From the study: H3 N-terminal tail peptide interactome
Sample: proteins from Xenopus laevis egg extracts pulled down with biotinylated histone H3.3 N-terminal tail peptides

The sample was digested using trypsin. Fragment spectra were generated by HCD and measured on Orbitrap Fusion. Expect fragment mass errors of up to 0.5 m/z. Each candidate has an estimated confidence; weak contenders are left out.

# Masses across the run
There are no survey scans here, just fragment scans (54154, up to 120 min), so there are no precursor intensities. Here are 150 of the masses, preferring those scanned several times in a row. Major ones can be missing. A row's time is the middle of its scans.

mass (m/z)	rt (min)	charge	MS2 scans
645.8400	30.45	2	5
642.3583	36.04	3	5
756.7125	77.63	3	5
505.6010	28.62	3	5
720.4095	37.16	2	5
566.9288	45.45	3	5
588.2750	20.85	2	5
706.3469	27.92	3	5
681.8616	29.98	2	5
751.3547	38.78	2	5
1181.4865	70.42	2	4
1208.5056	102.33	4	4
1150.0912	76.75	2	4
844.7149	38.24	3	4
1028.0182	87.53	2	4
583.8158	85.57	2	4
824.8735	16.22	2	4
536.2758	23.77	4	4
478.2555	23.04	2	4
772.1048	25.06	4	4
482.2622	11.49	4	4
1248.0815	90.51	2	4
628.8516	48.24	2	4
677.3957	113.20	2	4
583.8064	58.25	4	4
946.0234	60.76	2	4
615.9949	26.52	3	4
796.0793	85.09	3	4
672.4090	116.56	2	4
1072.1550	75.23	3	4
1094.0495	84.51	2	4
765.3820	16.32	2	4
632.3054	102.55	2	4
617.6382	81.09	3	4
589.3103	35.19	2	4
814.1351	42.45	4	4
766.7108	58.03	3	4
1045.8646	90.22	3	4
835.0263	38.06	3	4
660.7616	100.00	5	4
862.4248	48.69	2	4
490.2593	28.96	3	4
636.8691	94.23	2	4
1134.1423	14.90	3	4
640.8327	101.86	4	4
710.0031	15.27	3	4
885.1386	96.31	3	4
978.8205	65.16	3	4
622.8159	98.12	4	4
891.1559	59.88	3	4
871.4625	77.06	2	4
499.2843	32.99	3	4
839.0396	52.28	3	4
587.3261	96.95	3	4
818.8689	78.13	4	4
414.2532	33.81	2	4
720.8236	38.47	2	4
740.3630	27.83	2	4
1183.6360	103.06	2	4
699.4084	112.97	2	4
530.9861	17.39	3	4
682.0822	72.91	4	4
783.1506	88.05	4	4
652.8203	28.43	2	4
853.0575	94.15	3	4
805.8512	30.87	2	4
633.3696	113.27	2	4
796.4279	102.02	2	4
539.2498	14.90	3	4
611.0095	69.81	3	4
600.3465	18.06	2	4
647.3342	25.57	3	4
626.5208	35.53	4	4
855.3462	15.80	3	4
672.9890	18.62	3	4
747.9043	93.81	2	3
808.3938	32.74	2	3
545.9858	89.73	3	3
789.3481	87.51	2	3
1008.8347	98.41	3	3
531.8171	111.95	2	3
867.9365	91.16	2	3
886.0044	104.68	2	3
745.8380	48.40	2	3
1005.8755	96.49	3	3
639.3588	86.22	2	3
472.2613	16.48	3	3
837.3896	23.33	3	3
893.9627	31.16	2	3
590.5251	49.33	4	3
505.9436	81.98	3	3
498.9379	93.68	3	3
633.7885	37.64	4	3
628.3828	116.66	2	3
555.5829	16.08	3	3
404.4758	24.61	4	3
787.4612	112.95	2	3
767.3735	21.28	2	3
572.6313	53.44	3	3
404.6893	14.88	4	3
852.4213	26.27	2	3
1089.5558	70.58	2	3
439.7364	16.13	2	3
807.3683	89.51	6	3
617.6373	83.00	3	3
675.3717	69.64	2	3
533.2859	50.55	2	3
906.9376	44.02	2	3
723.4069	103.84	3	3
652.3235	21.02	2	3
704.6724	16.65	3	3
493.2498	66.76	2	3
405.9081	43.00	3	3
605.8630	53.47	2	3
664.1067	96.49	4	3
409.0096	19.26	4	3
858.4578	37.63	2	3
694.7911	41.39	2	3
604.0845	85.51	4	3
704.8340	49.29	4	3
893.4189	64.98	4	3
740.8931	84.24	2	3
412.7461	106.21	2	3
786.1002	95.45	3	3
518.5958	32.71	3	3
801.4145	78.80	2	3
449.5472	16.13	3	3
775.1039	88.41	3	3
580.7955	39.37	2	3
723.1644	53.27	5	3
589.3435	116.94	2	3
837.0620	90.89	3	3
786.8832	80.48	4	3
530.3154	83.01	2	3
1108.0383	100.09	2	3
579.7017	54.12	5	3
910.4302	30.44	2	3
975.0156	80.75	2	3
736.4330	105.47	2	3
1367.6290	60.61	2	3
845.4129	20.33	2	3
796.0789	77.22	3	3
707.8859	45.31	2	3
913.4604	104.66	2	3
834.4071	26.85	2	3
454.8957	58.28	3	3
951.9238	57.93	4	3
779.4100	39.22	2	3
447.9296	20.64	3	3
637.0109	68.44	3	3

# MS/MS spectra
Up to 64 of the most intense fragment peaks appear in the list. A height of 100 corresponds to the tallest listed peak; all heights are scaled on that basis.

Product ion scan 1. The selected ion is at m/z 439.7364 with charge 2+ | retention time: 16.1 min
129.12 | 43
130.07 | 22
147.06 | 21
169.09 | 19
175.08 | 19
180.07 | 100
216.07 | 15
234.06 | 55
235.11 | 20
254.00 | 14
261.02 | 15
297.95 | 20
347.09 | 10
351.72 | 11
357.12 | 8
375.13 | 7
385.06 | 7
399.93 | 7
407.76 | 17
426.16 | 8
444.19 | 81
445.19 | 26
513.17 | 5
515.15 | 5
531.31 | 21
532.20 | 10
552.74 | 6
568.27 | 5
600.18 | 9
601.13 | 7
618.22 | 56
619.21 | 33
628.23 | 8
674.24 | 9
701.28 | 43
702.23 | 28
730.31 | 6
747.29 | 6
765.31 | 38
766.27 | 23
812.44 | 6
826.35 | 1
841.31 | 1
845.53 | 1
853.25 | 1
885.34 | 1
Fragment assignments: y1 +K at 147.06 | y2 +S at 234.06 | y3 +L at 347.09 | y4 +P at 444.19 | y5 +S at 531.31 | y6 +S at 618.22 | y7 +M[+15.9949] at 765.31 | b2 +IM[+15.9949] at 261.02 | b5 +SSP at 532.20 | y1-H2O at 129.12 | y2-H2O at 216.07 | y4-H2O at 426.16 | y5-H2O at 513.17 | y6-H2O at 600.18 | y7-H2O at 747.29 | b5-NH3 at 515.15 | b6-NH3 at 628.23 | y4 isotope at 445.19 | y7 isotope at 766.27
Peptide call: IM[+15.9949]SSPLSK [very strong, 99%]

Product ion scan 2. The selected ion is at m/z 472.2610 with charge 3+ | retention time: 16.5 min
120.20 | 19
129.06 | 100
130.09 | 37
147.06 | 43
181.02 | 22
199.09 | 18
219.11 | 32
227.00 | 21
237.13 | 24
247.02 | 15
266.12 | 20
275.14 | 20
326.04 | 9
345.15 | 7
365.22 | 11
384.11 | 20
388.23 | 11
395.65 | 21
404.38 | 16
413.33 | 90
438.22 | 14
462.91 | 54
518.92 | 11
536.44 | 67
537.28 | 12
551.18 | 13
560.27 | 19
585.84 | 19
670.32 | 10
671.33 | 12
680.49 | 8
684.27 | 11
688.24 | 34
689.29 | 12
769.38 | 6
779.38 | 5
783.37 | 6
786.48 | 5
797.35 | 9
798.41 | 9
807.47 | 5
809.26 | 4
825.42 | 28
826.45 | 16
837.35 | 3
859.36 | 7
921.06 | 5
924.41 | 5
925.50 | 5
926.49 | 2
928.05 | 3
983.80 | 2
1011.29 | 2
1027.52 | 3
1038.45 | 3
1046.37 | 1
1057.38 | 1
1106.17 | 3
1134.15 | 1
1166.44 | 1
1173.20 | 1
Fragment assignments: y1 +K at 147.06 | y2 +K at 275.14 | y3 +I at 388.23 | y5 +TA at 560.27 | y6 +Q at 688.24 | y6²⁺ at 345.15 | y7 +H at 825.42 | y7²⁺ at 413.33 | y8 +V at 924.41 | y8²⁺ at 462.91 | y9²⁺ +F at 536.44 | y10²⁺ +V at 585.84 | b9 at 1027.52 | y1-H2O at 129.06 | y6-H2O at 670.32 | y6-NH3 at 671.33 | y7-H2O at 807.47 | y7-H2O²⁺ at 404.38 | b2-H2O at 227.00 | b3-H2O at 326.04 | b7-H2O at 837.35 | F immonium at 120.20 | y6 isotope at 689.29 | y7 isotope at 826.45
Peptide call: EDVFVHQTAIKK [very strong, 99%]

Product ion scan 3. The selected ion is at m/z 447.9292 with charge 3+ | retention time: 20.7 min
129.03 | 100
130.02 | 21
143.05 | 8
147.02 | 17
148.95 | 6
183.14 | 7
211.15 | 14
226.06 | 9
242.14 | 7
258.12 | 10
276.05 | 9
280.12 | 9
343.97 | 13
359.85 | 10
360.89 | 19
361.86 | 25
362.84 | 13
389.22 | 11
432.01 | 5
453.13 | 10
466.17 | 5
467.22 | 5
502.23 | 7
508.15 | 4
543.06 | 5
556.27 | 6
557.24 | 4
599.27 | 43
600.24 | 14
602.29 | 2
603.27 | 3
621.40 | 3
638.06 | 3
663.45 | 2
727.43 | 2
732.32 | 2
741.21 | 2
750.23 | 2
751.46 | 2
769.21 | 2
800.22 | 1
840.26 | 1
Fragment assignments: y2 +TR at 276.05 | y3 +L at 389.22 | y4 +I at 502.23 | y5 +P at 599.27 | y9²⁺ at 543.06 | b2²⁺ +KK at 129.03 | b7 at 840.26 | b4²⁺ or y2-H2O at 258.12 | y5 isotope at 600.24
Peptide call: KKEELDPILTR [very strong, 98%]

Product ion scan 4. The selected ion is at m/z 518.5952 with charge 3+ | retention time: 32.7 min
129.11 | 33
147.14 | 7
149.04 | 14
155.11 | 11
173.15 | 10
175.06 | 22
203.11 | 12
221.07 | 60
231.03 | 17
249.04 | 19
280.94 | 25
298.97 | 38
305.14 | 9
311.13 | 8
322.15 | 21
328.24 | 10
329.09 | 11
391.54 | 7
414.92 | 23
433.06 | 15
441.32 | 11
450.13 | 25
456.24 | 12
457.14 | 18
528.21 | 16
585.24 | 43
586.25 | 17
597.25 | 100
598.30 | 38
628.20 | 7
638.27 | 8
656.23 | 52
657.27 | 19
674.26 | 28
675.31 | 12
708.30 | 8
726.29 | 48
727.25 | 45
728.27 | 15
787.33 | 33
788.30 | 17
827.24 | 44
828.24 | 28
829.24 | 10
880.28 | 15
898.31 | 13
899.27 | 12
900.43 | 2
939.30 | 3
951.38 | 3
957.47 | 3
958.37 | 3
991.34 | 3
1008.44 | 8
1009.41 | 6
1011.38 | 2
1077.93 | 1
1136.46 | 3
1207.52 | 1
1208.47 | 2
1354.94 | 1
Fragment assignments: y1 +R at 175.06 | y2 +F at 322.15 | y3 +Q at 450.13 | y4 +F at 597.25 | y4²⁺ at 298.97 | y5 +E at 726.29 | y6 +T at 827.24 | y7 +A at 898.31 | b3 +KAE at 329.09 | b5 +AG at 457.14 | b6 +A at 528.21 | b7 +G at 585.24 | b8 +A at 656.23 | b10²⁺ +AT at 414.92 | b11 +E at 957.47 | y2-NH3 at 305.14 | y3-NH3 at 433.06 | y5-H2O at 708.30 | y8-H2O at 951.38 | y9-H2O at 1008.44 | y11-H2O at 1136.46 | y12-H2O at 1207.52 | y12-NH3 at 1208.47 | b3-H2O at 311.13 | b8-H2O at 638.27 | b11-H2O at 939.30 | b7 isotope at 586.25 | y4 isotope at 598.30 | b8 isotope at 657.27 | y6 isotope at 828.24
Peptide call: KAEAGAGAATEFQFR [very strong, 99%]

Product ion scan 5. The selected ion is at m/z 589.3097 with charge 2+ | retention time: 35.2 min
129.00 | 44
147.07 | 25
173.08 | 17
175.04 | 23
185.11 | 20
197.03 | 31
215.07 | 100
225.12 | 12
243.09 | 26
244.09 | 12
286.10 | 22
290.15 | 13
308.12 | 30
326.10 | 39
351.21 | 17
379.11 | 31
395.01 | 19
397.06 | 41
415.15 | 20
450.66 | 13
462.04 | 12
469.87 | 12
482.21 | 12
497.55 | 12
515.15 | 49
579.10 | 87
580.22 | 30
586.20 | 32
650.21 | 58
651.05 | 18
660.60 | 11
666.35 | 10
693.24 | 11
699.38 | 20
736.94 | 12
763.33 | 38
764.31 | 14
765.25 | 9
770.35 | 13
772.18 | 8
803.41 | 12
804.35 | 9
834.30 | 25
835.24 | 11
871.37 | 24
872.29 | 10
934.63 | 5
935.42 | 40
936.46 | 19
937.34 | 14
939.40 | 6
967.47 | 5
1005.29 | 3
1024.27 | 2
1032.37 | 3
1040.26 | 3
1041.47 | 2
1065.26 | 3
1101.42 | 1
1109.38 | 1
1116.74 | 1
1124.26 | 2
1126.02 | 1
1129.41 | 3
Fragment assignments: y1 +K at 147.07 | y3 +TM[+15.9949] at 395.01 | y4 +S at 482.21 | y5 +P at 579.10 | y5²⁺ at 290.15 | y6 +A at 650.21 | y7 +L at 763.33 | y8 +A at 834.30 | y9 +T at 935.42 | b2 +EI at 243.09 | b4 +TA at 415.15 | y1-H2O at 129.00 | b2-H2O at 225.12 | b4-H2O at 397.06 | a2 at 215.07 | b3-H2O or y6²⁺ at 326.10 | y6 isotope at 651.05 | y7 isotope at 764.31 | y8 isotope at 835.24 | y9 isotope at 936.46
Peptide call: EITALAPSTM[+15.9949]K [moderate, 80%]; or ELTALAPSTM[+15.9949]K [very weak, 15%]

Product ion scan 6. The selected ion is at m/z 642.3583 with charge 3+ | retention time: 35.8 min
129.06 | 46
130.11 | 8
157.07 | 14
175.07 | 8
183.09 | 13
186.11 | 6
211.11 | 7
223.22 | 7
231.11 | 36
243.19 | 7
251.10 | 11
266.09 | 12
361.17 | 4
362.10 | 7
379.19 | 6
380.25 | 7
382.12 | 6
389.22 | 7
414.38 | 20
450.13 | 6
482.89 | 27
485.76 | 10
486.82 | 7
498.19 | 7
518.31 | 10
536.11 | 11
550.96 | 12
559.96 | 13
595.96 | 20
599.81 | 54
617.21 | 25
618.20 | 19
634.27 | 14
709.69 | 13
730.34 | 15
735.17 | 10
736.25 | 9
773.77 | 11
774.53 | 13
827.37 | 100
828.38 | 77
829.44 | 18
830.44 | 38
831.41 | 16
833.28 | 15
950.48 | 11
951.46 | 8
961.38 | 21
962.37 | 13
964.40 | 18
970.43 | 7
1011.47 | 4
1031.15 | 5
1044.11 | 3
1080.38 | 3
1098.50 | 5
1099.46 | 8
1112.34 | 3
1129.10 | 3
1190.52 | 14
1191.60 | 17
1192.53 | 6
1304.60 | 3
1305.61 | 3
Fragment assignments: y1 +R at 175.07 | y3 +TL at 389.22 | y4 +E at 518.31 | y5 +V at 617.21 | y6 +I at 730.34 | y7 +P at 827.37 | y7²⁺ at 414.38 | y8 +H at 964.40 | y8²⁺ at 482.89 | y10 +PE at 1190.52 | y10²⁺ at 595.96 | y11 +N at 1304.60 | y12²⁺ +I at 709.69 | y13²⁺ +E at 773.77 | y14²⁺ +L at 830.44 | y15³⁺ +H at 599.81 | b2 +KH at 266.09 | b3 +L at 379.19 | b6 +EIN at 735.17 | b8 +PE at 961.38 | b9 +H at 1098.50 | y1-H2O at 157.07 | b3-H2O at 361.17 | b3-NH3 at 362.10 | b9-H2O at 1080.38 | b8 isotope at 962.37 | y11 isotope at 1305.61
Peptide call: KHLEINPEHPIVETLR [very strong, 99%]

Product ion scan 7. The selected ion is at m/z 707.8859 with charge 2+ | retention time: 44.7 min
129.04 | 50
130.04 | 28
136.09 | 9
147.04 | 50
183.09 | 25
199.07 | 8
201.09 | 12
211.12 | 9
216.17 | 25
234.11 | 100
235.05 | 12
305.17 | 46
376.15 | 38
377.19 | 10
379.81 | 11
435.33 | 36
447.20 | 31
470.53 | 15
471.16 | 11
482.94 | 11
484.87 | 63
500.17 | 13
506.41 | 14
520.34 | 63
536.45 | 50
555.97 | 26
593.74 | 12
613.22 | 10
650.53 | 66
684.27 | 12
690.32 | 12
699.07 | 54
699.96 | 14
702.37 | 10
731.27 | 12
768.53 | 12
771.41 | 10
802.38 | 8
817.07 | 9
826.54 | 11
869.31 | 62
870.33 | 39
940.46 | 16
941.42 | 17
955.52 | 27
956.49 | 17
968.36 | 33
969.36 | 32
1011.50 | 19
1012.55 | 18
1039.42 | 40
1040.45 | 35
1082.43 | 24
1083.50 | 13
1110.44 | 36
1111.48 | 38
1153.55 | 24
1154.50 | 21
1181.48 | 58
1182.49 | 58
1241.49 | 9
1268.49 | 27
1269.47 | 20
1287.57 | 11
Fragment assignments: y1 +K at 147.04 | y2 +S at 234.11 | y3 +A at 305.17 | y4 +A at 376.15 | y5 +A at 447.20 | y8 +GQV at 731.27 | y9 +A at 802.38 | y11²⁺ +RI at 536.45 | y12²⁺ +D at 593.74 | y13²⁺ +L at 650.53 | b4 at 500.17 | b5 +I at 613.22 | b6 +A at 684.27 | b8 +GQ at 869.31 | b8²⁺ at 435.33 | b9 +V at 968.36 | b9²⁺ at 484.87 | b10 +A at 1039.42 | b10²⁺ at 520.34 | b11 +A at 1110.44 | b12 +A at 1181.48 | b13 +S at 1268.49 | y1-H2O at 129.04 | b2-H2O at 211.12 | a2 at 201.09 | a11 at 1082.43 | a12 at 1153.55 | prec-H2O²⁺ at 699.07 | y4 isotope at 377.19 | b8 isotope at 870.33 | b13 isotope at 1269.47
Peptide call: DLDRIAGQVAAASK [very strong, 99%]

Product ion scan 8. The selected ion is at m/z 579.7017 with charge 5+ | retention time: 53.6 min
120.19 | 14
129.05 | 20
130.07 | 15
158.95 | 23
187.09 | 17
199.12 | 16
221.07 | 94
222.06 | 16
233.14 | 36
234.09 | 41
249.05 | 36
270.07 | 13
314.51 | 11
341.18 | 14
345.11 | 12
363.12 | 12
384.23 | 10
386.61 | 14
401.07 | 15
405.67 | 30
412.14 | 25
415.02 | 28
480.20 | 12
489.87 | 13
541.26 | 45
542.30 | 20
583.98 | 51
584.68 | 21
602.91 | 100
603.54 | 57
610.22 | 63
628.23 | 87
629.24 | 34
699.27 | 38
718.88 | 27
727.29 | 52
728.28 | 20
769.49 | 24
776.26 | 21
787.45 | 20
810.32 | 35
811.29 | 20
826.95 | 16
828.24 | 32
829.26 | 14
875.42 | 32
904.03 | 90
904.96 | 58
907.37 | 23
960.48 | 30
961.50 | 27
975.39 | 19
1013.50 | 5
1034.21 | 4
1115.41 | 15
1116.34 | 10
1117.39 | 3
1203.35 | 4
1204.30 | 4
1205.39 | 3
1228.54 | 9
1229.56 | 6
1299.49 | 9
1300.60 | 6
Fragment assignments: y2 +SK at 234.09 | y3 +E at 363.12 | y7 at 776.26 | y8 +M at 907.37 | y9²⁺ +A at 489.87 | y10 +H at 1115.41 | y11 +I at 1228.54 | y12 +A at 1299.49 | y13²⁺ +H at 718.88 | y14²⁺ +T at 769.49 | y15²⁺ +D at 826.95 | y16²⁺ +P at 875.42 | y16³⁺ at 583.98 | y17²⁺ +G at 904.03 | y17³⁺ at 602.91 | y19²⁺ +FI at 1034.21 | b2 +RL at 270.07 | b3 +A at 341.18 | b4 +A at 412.14 | b5 +E at 541.26 | b6 +S at 628.23 | b6²⁺ at 314.51 | b7 +V at 727.29 | b9 +TF at 975.39 | y3-H2O at 345.11 | b6-H2O at 610.22 | b8-H2O at 810.32 | a7 at 699.27 | a1 or y1-H2O at 129.05 | b8 or y23³⁺ at 828.24 | y18²⁺ or y9-H2O at 960.48 | b5 isotope at 542.30 | b6 isotope at 629.24 | b7 isotope at 728.28 | y10 isotope at 1116.34 | y11 isotope at 1229.56 | y12 isotope at 1300.60
Peptide call: RLAAESVTFIGPDTHAIHAMGDKIESK [very strong, 99%]

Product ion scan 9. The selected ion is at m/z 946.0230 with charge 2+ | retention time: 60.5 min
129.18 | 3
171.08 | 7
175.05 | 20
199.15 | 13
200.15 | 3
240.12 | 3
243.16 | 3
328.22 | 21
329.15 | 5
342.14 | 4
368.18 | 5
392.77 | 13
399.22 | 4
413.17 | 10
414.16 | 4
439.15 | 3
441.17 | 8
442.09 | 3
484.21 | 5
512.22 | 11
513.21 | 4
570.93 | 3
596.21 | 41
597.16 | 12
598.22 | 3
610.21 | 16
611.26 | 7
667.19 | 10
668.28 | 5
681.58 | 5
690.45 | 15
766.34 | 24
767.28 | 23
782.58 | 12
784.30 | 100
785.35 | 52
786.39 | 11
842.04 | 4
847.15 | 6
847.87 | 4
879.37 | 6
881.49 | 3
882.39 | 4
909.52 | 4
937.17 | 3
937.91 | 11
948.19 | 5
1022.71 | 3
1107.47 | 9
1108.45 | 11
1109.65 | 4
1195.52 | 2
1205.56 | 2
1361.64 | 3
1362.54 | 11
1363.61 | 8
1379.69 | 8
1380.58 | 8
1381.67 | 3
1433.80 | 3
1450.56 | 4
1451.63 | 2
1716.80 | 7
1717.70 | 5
Fragment assignments: y1 +R at 175.05 | y6 at 784.30 | y9²⁺ +QLD at 570.93 | y12 +PAA at 1379.69 | y12²⁺ at 690.45 | y13 +A at 1450.56 | y14²⁺ +I at 782.58 | b2 +VV at 199.15 | b3 +E at 328.22 | b4 +I at 441.17 | b5 +A at 512.22 | b9 at 879.37 | b11 +LD at 1107.47 | b16 at 1716.80 | y6-H2O at 766.34 | y7-H2O at 881.49 | y7-NH3 at 882.39 | y12-H2O at 1361.64 | y13-NH3 at 1433.80 | a2 at 171.08 | a4 at 413.17 | a5 at 484.21 | prec-H2O²⁺ at 937.17 | prec-NH3²⁺ at 937.91 | b4 isotope at 442.09 | b5 isotope at 513.21 | y6 isotope at 785.35 | y12 isotope at 1380.58 | y13 isotope at 1451.63 | b16 isotope at 1717.70
Peptide call: VVEIAPAAQLDPQLRDR [very strong, 99%]

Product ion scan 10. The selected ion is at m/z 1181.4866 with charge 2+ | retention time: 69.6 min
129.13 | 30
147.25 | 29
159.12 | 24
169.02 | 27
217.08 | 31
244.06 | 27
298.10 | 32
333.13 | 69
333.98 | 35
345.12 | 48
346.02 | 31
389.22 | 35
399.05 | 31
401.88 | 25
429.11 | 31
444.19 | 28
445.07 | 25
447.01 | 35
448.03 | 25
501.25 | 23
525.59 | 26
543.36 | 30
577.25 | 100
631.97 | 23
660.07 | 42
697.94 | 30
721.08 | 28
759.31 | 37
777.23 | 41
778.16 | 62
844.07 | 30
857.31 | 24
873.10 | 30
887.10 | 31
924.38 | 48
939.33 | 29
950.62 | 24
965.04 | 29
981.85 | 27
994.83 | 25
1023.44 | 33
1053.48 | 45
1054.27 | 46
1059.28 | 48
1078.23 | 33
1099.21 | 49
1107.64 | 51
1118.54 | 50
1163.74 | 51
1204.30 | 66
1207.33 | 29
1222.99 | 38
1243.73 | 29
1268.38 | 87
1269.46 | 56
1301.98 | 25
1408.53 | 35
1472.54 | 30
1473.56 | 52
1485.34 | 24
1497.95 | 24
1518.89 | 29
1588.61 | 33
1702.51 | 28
Fragment assignments: y1 +K at 147.25 | y2 +W at 333.13 | y4 +DE at 577.25 | y6 +SL at 777.23 | y7 +M[+15.9949] at 924.38 | y8 +E at 1053.48 | y10 +SQ at 1268.38 | y12 +GF at 1472.54 | y14 +DD at 1702.51 | b6 at 660.07 | y1-H2O at 129.13 | y3-H2O at 444.19 | y16-H2O²⁺ at 950.62 | b2-H2O at 169.02 | b3-H2O at 298.10 | y10 isotope at 1269.46
Peptide call: VSEETNDDGFSQEM[+15.9949]SLDEWK [very strong, 99%]

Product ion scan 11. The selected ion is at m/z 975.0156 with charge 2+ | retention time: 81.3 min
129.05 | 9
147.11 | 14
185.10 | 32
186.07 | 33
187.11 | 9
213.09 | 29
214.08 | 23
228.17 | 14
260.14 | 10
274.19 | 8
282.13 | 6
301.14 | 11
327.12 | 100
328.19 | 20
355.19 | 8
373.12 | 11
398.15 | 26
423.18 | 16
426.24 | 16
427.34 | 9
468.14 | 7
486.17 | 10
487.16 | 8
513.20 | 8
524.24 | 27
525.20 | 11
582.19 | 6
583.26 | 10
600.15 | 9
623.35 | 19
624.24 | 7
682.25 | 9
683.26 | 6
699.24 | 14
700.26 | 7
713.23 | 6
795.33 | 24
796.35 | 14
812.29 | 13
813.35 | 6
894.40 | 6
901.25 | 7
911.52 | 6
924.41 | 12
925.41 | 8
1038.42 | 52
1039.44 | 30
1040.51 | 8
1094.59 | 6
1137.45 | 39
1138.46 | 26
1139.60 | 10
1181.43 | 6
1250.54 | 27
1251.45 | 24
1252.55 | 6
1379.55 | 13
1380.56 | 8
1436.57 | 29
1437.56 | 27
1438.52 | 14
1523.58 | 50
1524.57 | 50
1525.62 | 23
Fragment assignments: y1 +K at 147.11 | y2 +I at 260.14 | y3 +Y at 423.18 | y4 +T at 524.24 | y5 +V at 623.35 | y8 +EGD at 924.41 | y9 +N at 1038.42 | y10 +V at 1137.45 | y11 +L at 1250.54 | y12 +E at 1379.55 | y13 +G at 1436.57 | y14 +S at 1523.58 | b2 +VL at 213.09 | b3 +N at 327.12 | b4 +V at 426.24 | b5 +S at 513.20 | b7 +GE at 699.24 | b8 +L at 812.29 | b9 +V at 911.52 | y1-H2O at 129.05 | b7-NH3 at 682.25 | b9-NH3 at 894.40 | a2 at 185.10 | a4 at 398.15 | y7 or b8-NH3 at 795.33 | y4 isotope at 525.20 | y5 isotope at 624.24 | b7 isotope at 700.26 | b8 isotope at 813.35 | y9 isotope at 1039.44 | y10 isotope at 1138.46 | y11 isotope at 1251.45 | y12 isotope at 1380.56 | y13 isotope at 1437.56 | y14 isotope at 1524.57
Peptide call: VLNVSGELVNEGDVTYIK [very strong, 99%]

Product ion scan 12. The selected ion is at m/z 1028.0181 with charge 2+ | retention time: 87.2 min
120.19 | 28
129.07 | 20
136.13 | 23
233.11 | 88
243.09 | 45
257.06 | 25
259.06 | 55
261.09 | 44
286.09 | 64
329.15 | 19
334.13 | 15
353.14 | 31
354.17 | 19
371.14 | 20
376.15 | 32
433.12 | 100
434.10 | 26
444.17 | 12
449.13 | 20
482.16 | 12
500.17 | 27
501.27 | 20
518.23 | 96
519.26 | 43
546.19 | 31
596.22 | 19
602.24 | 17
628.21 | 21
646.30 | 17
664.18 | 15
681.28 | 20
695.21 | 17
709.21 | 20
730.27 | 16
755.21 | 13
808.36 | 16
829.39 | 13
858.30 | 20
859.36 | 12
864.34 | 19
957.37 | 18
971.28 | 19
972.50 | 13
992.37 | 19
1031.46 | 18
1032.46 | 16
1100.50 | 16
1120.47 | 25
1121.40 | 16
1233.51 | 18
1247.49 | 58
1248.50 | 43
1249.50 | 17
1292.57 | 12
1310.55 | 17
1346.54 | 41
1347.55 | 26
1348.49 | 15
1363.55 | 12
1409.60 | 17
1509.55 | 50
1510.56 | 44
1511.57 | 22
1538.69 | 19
Fragment assignments: y4 at 518.23 | y5 +Q at 646.30 | y9 at 1031.46 | y11 +SE at 1247.49 | y12 +V at 1346.54 | y13 +Y at 1509.55 | y13²⁺ at 755.21 | b2 +FL at 261.09 | b3 +D at 376.15 | b4 +G at 433.12 | b5 +I at 546.19 | b6 +Y at 709.21 | b7 +V at 808.36 | b12 at 1310.55 | b13 +V at 1409.60 | y4-H2O at 500.17 | y5-H2O at 628.21 | y7-NH3 at 829.39 | b2-H2O at 243.09 | b12-H2O at 1292.57 | a2 at 233.11 | a6 at 681.28 | Y immonium at 136.13 | b4 isotope at 434.10 | y4 isotope at 519.26 | y11 isotope at 1248.50 | y12 isotope at 1347.55 | y13 isotope at 1510.56
Peptide call: FLDGIYVSEKGTVQQLEE [very strong, 99%]

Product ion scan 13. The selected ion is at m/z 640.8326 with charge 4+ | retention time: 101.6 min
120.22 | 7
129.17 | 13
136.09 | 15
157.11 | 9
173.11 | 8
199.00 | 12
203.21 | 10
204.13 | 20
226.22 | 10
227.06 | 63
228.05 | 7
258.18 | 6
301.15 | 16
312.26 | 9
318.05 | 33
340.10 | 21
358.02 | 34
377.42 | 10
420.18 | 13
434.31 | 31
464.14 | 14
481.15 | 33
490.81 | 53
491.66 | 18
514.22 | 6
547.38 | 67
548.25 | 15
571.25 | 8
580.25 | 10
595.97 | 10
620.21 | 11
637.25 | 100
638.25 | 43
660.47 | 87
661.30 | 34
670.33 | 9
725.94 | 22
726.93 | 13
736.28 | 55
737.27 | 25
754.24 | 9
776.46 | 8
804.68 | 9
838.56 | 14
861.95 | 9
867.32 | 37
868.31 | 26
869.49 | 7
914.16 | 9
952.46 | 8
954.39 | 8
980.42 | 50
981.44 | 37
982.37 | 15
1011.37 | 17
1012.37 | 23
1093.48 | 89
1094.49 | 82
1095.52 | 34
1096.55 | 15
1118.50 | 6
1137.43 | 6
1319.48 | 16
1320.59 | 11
Fragment assignments: y2 +GK at 204.13 | y3 +N at 318.05 | y4 +Y at 481.15 | y5 +V at 580.25 | y6 +G at 637.25 | y7 +V at 736.28 | y9 +SM at 954.39 | y10 +G at 1011.37 | b2²⁺ +TH at 120.22 | b5²⁺ +LRD at 312.26 | b6 +M at 754.24 | b8 +II at 980.42 | b8²⁺ at 490.81 | b9 +L at 1093.48 | b9²⁺ at 547.38 | b10²⁺ +P at 595.97 | b11 +E at 1319.48 | b11²⁺ at 660.47 | b12²⁺ +M at 725.94 | y4-NH3 at 464.14 | y6-NH3 at 620.21 | a8 at 952.46 | b7²⁺ or y8²⁺ at 434.31 | b15-H2O²⁺ or y16-H2O²⁺ at 838.56 | y8 or b7 at 867.32 | Y immonium at 136.09 | y6 isotope at 638.25 | b8 isotope at 981.44 | b11 isotope at 1320.59
Peptide call: THLRDMIILPEMVGSMVGVYNGK [very strong, 98%]

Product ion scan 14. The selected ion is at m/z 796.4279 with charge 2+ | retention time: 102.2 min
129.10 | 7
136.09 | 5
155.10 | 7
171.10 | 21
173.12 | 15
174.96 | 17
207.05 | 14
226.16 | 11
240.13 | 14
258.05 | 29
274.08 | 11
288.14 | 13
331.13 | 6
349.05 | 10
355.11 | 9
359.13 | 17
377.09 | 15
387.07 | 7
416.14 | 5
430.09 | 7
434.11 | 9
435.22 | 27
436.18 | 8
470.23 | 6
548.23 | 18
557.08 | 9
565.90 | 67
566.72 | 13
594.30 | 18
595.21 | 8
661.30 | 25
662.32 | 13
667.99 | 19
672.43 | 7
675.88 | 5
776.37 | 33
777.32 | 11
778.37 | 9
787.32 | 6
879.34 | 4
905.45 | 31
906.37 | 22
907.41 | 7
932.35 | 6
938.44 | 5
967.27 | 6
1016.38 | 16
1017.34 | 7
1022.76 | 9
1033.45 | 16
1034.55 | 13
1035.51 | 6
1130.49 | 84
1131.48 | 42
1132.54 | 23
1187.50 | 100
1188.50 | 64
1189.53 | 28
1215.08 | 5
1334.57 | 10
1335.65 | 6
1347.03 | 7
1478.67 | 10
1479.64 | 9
Fragment assignments: y1 +R at 174.96 | y2 +L at 288.14 | y3 +F at 435.22 | y4 +L at 548.23 | y5 +L at 661.30 | y6 +D at 776.37 | y7 +E at 905.45 | y8 +Q at 1033.45 | y9 +P at 1130.49 | y9²⁺ at 565.90 | y10 +G at 1187.50 | y10²⁺ at 594.30 | y11 +F at 1334.57 | y11²⁺ at 667.99 | y13 +GS at 1478.67 | b2 +IG at 171.10 | b3 +S at 258.05 | b3-H2O at 240.13 | b4-H2O at 387.07 | a4 at 377.09 | a5 at 434.11 | a10 or y8-NH3 at 1016.38 | prec-H2O²⁺ at 787.32 | y3 isotope at 436.18 | y5 isotope at 662.32 | y6 isotope at 777.32 | y7 isotope at 906.37 | y8 isotope at 1034.55 | y9 isotope at 1131.48 | y10 isotope at 1188.50 | y11 isotope at 1335.65 | y13 isotope at 1479.64
Peptide call: IGSFGPQEDLLFLR [very strong, 99%]

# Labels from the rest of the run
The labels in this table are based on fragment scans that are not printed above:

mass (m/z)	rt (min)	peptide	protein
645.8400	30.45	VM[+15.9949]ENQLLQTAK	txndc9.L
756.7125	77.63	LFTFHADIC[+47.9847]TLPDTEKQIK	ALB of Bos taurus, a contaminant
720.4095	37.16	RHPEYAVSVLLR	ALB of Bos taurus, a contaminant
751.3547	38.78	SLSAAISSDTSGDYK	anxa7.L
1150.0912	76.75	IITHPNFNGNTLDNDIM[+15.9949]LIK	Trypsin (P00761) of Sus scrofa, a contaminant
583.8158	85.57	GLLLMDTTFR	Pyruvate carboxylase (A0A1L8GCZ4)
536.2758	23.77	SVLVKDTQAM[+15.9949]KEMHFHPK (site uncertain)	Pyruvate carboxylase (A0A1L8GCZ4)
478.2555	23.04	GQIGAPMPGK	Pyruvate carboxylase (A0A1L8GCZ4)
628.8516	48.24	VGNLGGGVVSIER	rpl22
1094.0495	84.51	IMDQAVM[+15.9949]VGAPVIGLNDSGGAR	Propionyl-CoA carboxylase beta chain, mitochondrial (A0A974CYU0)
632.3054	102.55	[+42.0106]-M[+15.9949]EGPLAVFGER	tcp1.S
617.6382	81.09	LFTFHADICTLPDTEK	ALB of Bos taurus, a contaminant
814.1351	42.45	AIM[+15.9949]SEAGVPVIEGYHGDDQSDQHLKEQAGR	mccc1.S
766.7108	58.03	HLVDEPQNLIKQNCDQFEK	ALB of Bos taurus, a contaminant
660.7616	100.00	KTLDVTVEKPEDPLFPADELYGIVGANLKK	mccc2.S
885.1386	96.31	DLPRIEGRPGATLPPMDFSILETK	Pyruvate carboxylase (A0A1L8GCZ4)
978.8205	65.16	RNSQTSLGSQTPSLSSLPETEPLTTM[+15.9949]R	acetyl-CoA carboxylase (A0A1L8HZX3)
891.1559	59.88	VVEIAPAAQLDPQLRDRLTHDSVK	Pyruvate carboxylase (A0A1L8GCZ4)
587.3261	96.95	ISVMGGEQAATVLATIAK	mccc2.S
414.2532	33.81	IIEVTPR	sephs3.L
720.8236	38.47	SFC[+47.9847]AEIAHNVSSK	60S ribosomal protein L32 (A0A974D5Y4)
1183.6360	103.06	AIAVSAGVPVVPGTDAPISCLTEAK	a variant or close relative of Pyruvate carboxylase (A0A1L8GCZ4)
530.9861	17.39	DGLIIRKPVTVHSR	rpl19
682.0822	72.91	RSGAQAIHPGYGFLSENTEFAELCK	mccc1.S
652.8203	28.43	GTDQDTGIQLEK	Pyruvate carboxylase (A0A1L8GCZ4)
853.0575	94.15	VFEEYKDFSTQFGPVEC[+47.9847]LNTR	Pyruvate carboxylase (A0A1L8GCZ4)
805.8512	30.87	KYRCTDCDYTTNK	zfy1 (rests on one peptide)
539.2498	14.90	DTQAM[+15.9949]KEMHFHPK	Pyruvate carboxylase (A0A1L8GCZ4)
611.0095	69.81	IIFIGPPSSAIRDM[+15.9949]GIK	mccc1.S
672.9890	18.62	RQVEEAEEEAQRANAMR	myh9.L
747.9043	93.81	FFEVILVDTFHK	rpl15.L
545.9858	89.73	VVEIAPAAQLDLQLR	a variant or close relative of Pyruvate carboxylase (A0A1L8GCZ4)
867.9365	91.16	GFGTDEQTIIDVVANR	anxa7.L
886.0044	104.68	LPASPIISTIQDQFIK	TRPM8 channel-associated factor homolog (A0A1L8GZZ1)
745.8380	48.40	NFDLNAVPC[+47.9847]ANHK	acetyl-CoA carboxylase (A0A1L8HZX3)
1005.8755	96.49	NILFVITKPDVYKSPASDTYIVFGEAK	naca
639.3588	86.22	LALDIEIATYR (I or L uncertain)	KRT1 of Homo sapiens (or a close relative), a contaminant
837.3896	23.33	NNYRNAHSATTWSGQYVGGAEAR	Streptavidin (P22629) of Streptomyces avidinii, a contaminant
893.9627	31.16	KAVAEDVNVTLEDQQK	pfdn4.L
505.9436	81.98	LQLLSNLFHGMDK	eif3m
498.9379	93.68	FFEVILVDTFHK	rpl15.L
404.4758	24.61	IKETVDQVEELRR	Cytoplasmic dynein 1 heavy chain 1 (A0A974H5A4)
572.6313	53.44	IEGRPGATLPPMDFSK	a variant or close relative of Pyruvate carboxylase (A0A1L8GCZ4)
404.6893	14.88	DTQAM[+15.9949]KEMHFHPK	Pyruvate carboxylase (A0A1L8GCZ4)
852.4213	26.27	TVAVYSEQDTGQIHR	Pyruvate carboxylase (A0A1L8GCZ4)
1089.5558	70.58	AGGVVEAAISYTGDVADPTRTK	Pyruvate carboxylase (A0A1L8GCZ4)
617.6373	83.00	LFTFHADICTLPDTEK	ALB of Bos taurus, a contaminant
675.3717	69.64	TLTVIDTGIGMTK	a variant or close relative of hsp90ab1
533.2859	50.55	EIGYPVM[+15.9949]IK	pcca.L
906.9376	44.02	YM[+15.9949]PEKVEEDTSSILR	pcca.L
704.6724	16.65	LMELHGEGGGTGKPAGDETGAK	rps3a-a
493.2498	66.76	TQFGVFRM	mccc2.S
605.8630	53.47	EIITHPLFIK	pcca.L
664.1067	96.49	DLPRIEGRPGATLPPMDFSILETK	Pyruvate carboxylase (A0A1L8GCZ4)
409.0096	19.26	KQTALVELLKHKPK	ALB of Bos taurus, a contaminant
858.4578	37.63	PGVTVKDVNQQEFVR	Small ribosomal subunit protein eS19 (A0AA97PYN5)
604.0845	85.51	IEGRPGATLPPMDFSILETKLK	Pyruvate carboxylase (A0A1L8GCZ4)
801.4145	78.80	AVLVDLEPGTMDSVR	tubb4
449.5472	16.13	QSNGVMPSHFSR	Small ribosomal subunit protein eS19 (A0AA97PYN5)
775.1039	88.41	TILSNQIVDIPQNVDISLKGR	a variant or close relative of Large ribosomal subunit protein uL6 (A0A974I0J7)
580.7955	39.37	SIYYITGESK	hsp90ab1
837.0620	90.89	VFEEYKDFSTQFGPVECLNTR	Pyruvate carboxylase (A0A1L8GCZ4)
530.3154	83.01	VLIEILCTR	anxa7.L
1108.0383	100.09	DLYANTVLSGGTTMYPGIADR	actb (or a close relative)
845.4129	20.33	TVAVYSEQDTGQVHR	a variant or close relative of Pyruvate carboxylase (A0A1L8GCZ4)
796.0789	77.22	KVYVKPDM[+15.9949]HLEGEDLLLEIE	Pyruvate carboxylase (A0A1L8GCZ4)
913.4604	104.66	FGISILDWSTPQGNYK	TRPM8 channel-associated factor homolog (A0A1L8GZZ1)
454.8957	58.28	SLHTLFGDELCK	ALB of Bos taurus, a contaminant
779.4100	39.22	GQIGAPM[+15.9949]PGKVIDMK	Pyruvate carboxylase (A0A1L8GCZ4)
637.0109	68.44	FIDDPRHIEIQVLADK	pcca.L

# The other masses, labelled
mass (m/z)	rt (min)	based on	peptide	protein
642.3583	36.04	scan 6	KHLEINPEHPIVETLR	hsp90ab1
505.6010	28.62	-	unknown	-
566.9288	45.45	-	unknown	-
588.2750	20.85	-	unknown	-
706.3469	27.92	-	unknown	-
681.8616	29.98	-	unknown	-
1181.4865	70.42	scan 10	VSEETNDDGFSQEM[+15.9949]SLDEWK	habp4.S
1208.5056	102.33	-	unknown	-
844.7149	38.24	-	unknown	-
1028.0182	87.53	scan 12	FLDGIYVSEKGTVQQLEE	Large ribosomal subunit protein uL6 (A0A974I0J7)
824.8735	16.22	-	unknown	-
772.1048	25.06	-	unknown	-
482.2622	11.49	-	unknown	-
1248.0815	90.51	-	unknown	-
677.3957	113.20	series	likely an ethoxylated polymer, in a series 44.026 Da apart in neutral mass	-
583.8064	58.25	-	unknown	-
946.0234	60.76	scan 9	VVEIAPAAQLDPQLRDR	Pyruvate carboxylase (A0A1L8GCZ4)
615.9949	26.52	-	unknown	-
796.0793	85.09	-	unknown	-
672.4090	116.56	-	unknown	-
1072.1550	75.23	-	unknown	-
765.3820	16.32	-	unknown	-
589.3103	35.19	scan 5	EITALAPSTM[+15.9949]K (I or L uncertain)	actb (or a close relative)
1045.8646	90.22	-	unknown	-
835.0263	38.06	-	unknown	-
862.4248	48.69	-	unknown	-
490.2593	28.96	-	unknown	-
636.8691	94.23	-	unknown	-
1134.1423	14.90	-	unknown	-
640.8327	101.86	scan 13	THLRDMIILPEMVGSMVGVYNGK	rps15
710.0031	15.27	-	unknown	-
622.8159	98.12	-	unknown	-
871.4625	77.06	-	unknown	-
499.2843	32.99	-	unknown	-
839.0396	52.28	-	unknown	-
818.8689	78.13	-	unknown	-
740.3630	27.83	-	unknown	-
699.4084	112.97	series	likely an ethoxylated polymer, in a series 44.026 Da apart in neutral mass	-
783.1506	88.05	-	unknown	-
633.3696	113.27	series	likely an ethoxylated polymer, in a series 44.026 Da apart in neutral mass	-
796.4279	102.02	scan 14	IGSFGPQEDLLFLR	acetyl-CoA carboxylase (A0A1L8HZX3)
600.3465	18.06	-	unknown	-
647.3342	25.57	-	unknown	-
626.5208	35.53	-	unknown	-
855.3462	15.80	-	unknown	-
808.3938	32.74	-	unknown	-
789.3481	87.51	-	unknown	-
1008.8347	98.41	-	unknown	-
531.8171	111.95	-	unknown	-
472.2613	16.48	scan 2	EDVFVHQTAIKK	ybx2-b (or a close relative)
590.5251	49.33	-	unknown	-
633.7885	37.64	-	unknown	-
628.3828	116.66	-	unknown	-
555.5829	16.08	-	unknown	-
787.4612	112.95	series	likely an ethoxylated polymer, in a series 44.026 Da apart in neutral mass	-
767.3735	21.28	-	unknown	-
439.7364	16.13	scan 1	IM[+15.9949]SSPLSK	KOW domain-containing protein (A0A974DDC3)
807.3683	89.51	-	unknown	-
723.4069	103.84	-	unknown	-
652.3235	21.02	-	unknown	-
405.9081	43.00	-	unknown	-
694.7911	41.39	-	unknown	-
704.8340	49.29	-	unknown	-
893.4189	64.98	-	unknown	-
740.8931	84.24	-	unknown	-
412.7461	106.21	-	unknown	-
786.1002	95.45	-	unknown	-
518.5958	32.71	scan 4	KAEAGAGAATEFQFR	rps10
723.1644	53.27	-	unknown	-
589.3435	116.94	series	likely an ethoxylated polymer, in a series 44.026 Da apart in neutral mass	-
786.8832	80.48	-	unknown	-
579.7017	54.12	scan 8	RLAAESVTFIGPDTHAIHAMGDKIESK	pcca.L
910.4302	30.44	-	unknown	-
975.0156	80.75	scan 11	VLNVSGELVNEGDVTYIK	mccc1.S
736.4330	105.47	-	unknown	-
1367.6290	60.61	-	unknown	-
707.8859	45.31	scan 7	DLDRIAGQVAAASK	Small ribosomal subunit protein eS19 (A0AA97PYN5)
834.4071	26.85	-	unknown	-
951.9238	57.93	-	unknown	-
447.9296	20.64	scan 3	KKEELDPILTR	cwc22

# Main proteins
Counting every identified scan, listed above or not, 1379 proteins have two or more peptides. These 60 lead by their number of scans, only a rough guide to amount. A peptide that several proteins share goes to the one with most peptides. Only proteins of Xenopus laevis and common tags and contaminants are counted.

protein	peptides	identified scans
Pyruvate carboxylase (LOC108715122, A0A1L8GCZ4)	190	1389
Albumin (ALB, P02769, Bos taurus), a common contaminant	65	338
acetyl-CoA carboxylase (LOC108715603, A0A1L8HZX3)	127	303
Myosin-9 (myh9.L, O93522)	133	203
Methylcrotonoyl-CoA carboxylase subunit alpha, mitochondrial (mccc1.S, Q6GMB7)	52	195
Propionyl-CoA carboxylase alpha chain, mitochondrial (pcca.L, A0A1L8HH71)	62	174
Methylcrotonoyl-CoA carboxylase beta chain, mitochondrial (mccc2.S, A2VD97)	52	163
Tubulin beta-4 chain (tubb4, P30883)	37	156
Heat shock cognate protein HSP 90-beta (hsp90ab1, Q6AZV1)	56	152
Elongation factor 1-alpha, oocyte form (P17508)	22	99
TRPM8 channel-associated factor homolog (LOC108711268, A0A1L8GZZ1)	44	93
Annexin (anxa7.L, Q6DCF9)	37	92
acetyl-CoA carboxylase (acaca.S, A0A1L8H7I7)	59	81
Tubulin alpha chain (XELAEV_18017872mg, A0A974HTA2)	24	76
Transitional endoplasmic reticulum ATPase (vcp, P23787)	41	70
Cytoplasmic dynein 1 heavy chain 1 (XELAEV_18041192mg, A0A974H5A4)	57	67
Bifunctional glutamate/proline--tRNA ligase (eprs1.L, A0A8J1KP01)	41	67
Actin, cytoplasmic 1 (actb, O93400)	19	67
Keratin, type II cytoskeletal 1 (KRT1, P04264, Homo sapiens), a common contaminant	35	66
Streptavidin (P22629, Streptomyces avidinii), a common contaminant	12	61
Heat shock 70 kDa protein (hspa1l.S, Q8AVE2)	35	59
Keratin, type I cytoskeletal 9 (KRT9, P35527, Homo sapiens), a common contaminant	23	56
Propionyl-CoA carboxylase beta chain, mitochondrial (XELAEV_18027978mg, A0A974CYU0)	28	55
Ribonucleoside-diphosphate reductase (rrm1.S, A0A8J1MGU0)	28	54
Small ribosomal subunit protein uS3A (rps3-a, P02350)	19	53
T-complex protein 1 subunit beta (cct2.S, Q8AVB7)	33	52
Intracellular hyaluronan-binding protein 4.S (habp4.S, Q6NRY1)	17	52
Keratin, type I cytoskeletal 10 (KRT10, P13645, Homo sapiens), a common contaminant	26	50
Filamin-A isoform X1 (LOC108699999, A0A8J1LP05)	38	48
Small ribosomal subunit protein eS19 (XELAEV_18003966mg, A0AA97PYN5)	17	47
Clathrin heavy chain (cltc.S, A0A8J1MF51)	31	46
Eukaryotic Translation initiation factor 4 gamma 1 isoform X1 (eif4g1.L, A0A8J0V8H5)	35	45
26S proteasome regulatory subunit 7 (psmc2, P46472)	28	44
Large ribosomal subunit protein uL4B (rpl4-b, P02385)	21	44
Programmed cell death 6-interacting protein (pdcd6ip, Q9W6C5)	30	43
Alpha-enolase (eno1, P08734)	27	43
Death-associated protein-like 1.L (dapl1.L, A3KMT2) (or a close relative)	6	43
E1 ubiquitin-activating enzyme (uba1a, Q801S7)	27	42
Elongation factor 2 (eef2.1.L, Q7ZXP8)	26	42
Small ribosomal subunit protein eS1A (rps3a-a, Q801S3)	19	42
Small ribosomal subunit protein eS7 (rps7, P02362)	16	42
Small ribosomal subunit protein eS10 (rps10, Q07254)	10	42
Insulin-like growth factor 2 mRNA-binding protein 3-A (igf2bp3-a, O73932)	23	41
Talin-1 isoform X1 (LOC733283, A0A8J1LD42)	36	40
Keratin, type II cytoskeletal 8 (P08776)	28	39
Trypsin (P00761, Sus scrofa), a common contaminant	6	39
Stress-induced-phosphoprotein 1 (stip1, Q7ZWU1)	26	38
ATP-dependent RNA helicase ddx6 (ddx6, P54824)	25	38
creatine kinase (ckb.L, A0A974C888)	18	38
Staphylococcal nuclease domain-containing protein (snd1.L, A0A8J0ULR2)	30	37
Exportin-2 (cse1l, Q6GMY9)	26	36
Glucose-6-phosphate isomerase (gpi.L, A0A1L8GL32)	22	36
T-complex protein 1 subunit alpha (tcp1.S, Q6NTQ5)	20	36
26S proteasome non-ATPase regulatory subunit 2 (XELAEV_18029543mg, A0A974CTG1)	23	35
26S proteasome regulatory subunit 6A-A (psmc3-a, O42587)	22	35
Adenylyl cyclase-associated protein 1 (cap1.L, Q6DE60)	22	35
Y-box-binding protein 2-B (ybx2-b, P45441)	20	35
Intracellular hyaluronan-binding protein 4.L (habp4.L, Q6PB22)	14	35
Polyubiquitin (P62972)	13	35
Dihydrolipoamide acetyltransferase component of pyruvate dehydrogenase complex (dbt.L, Q642P5)	22	34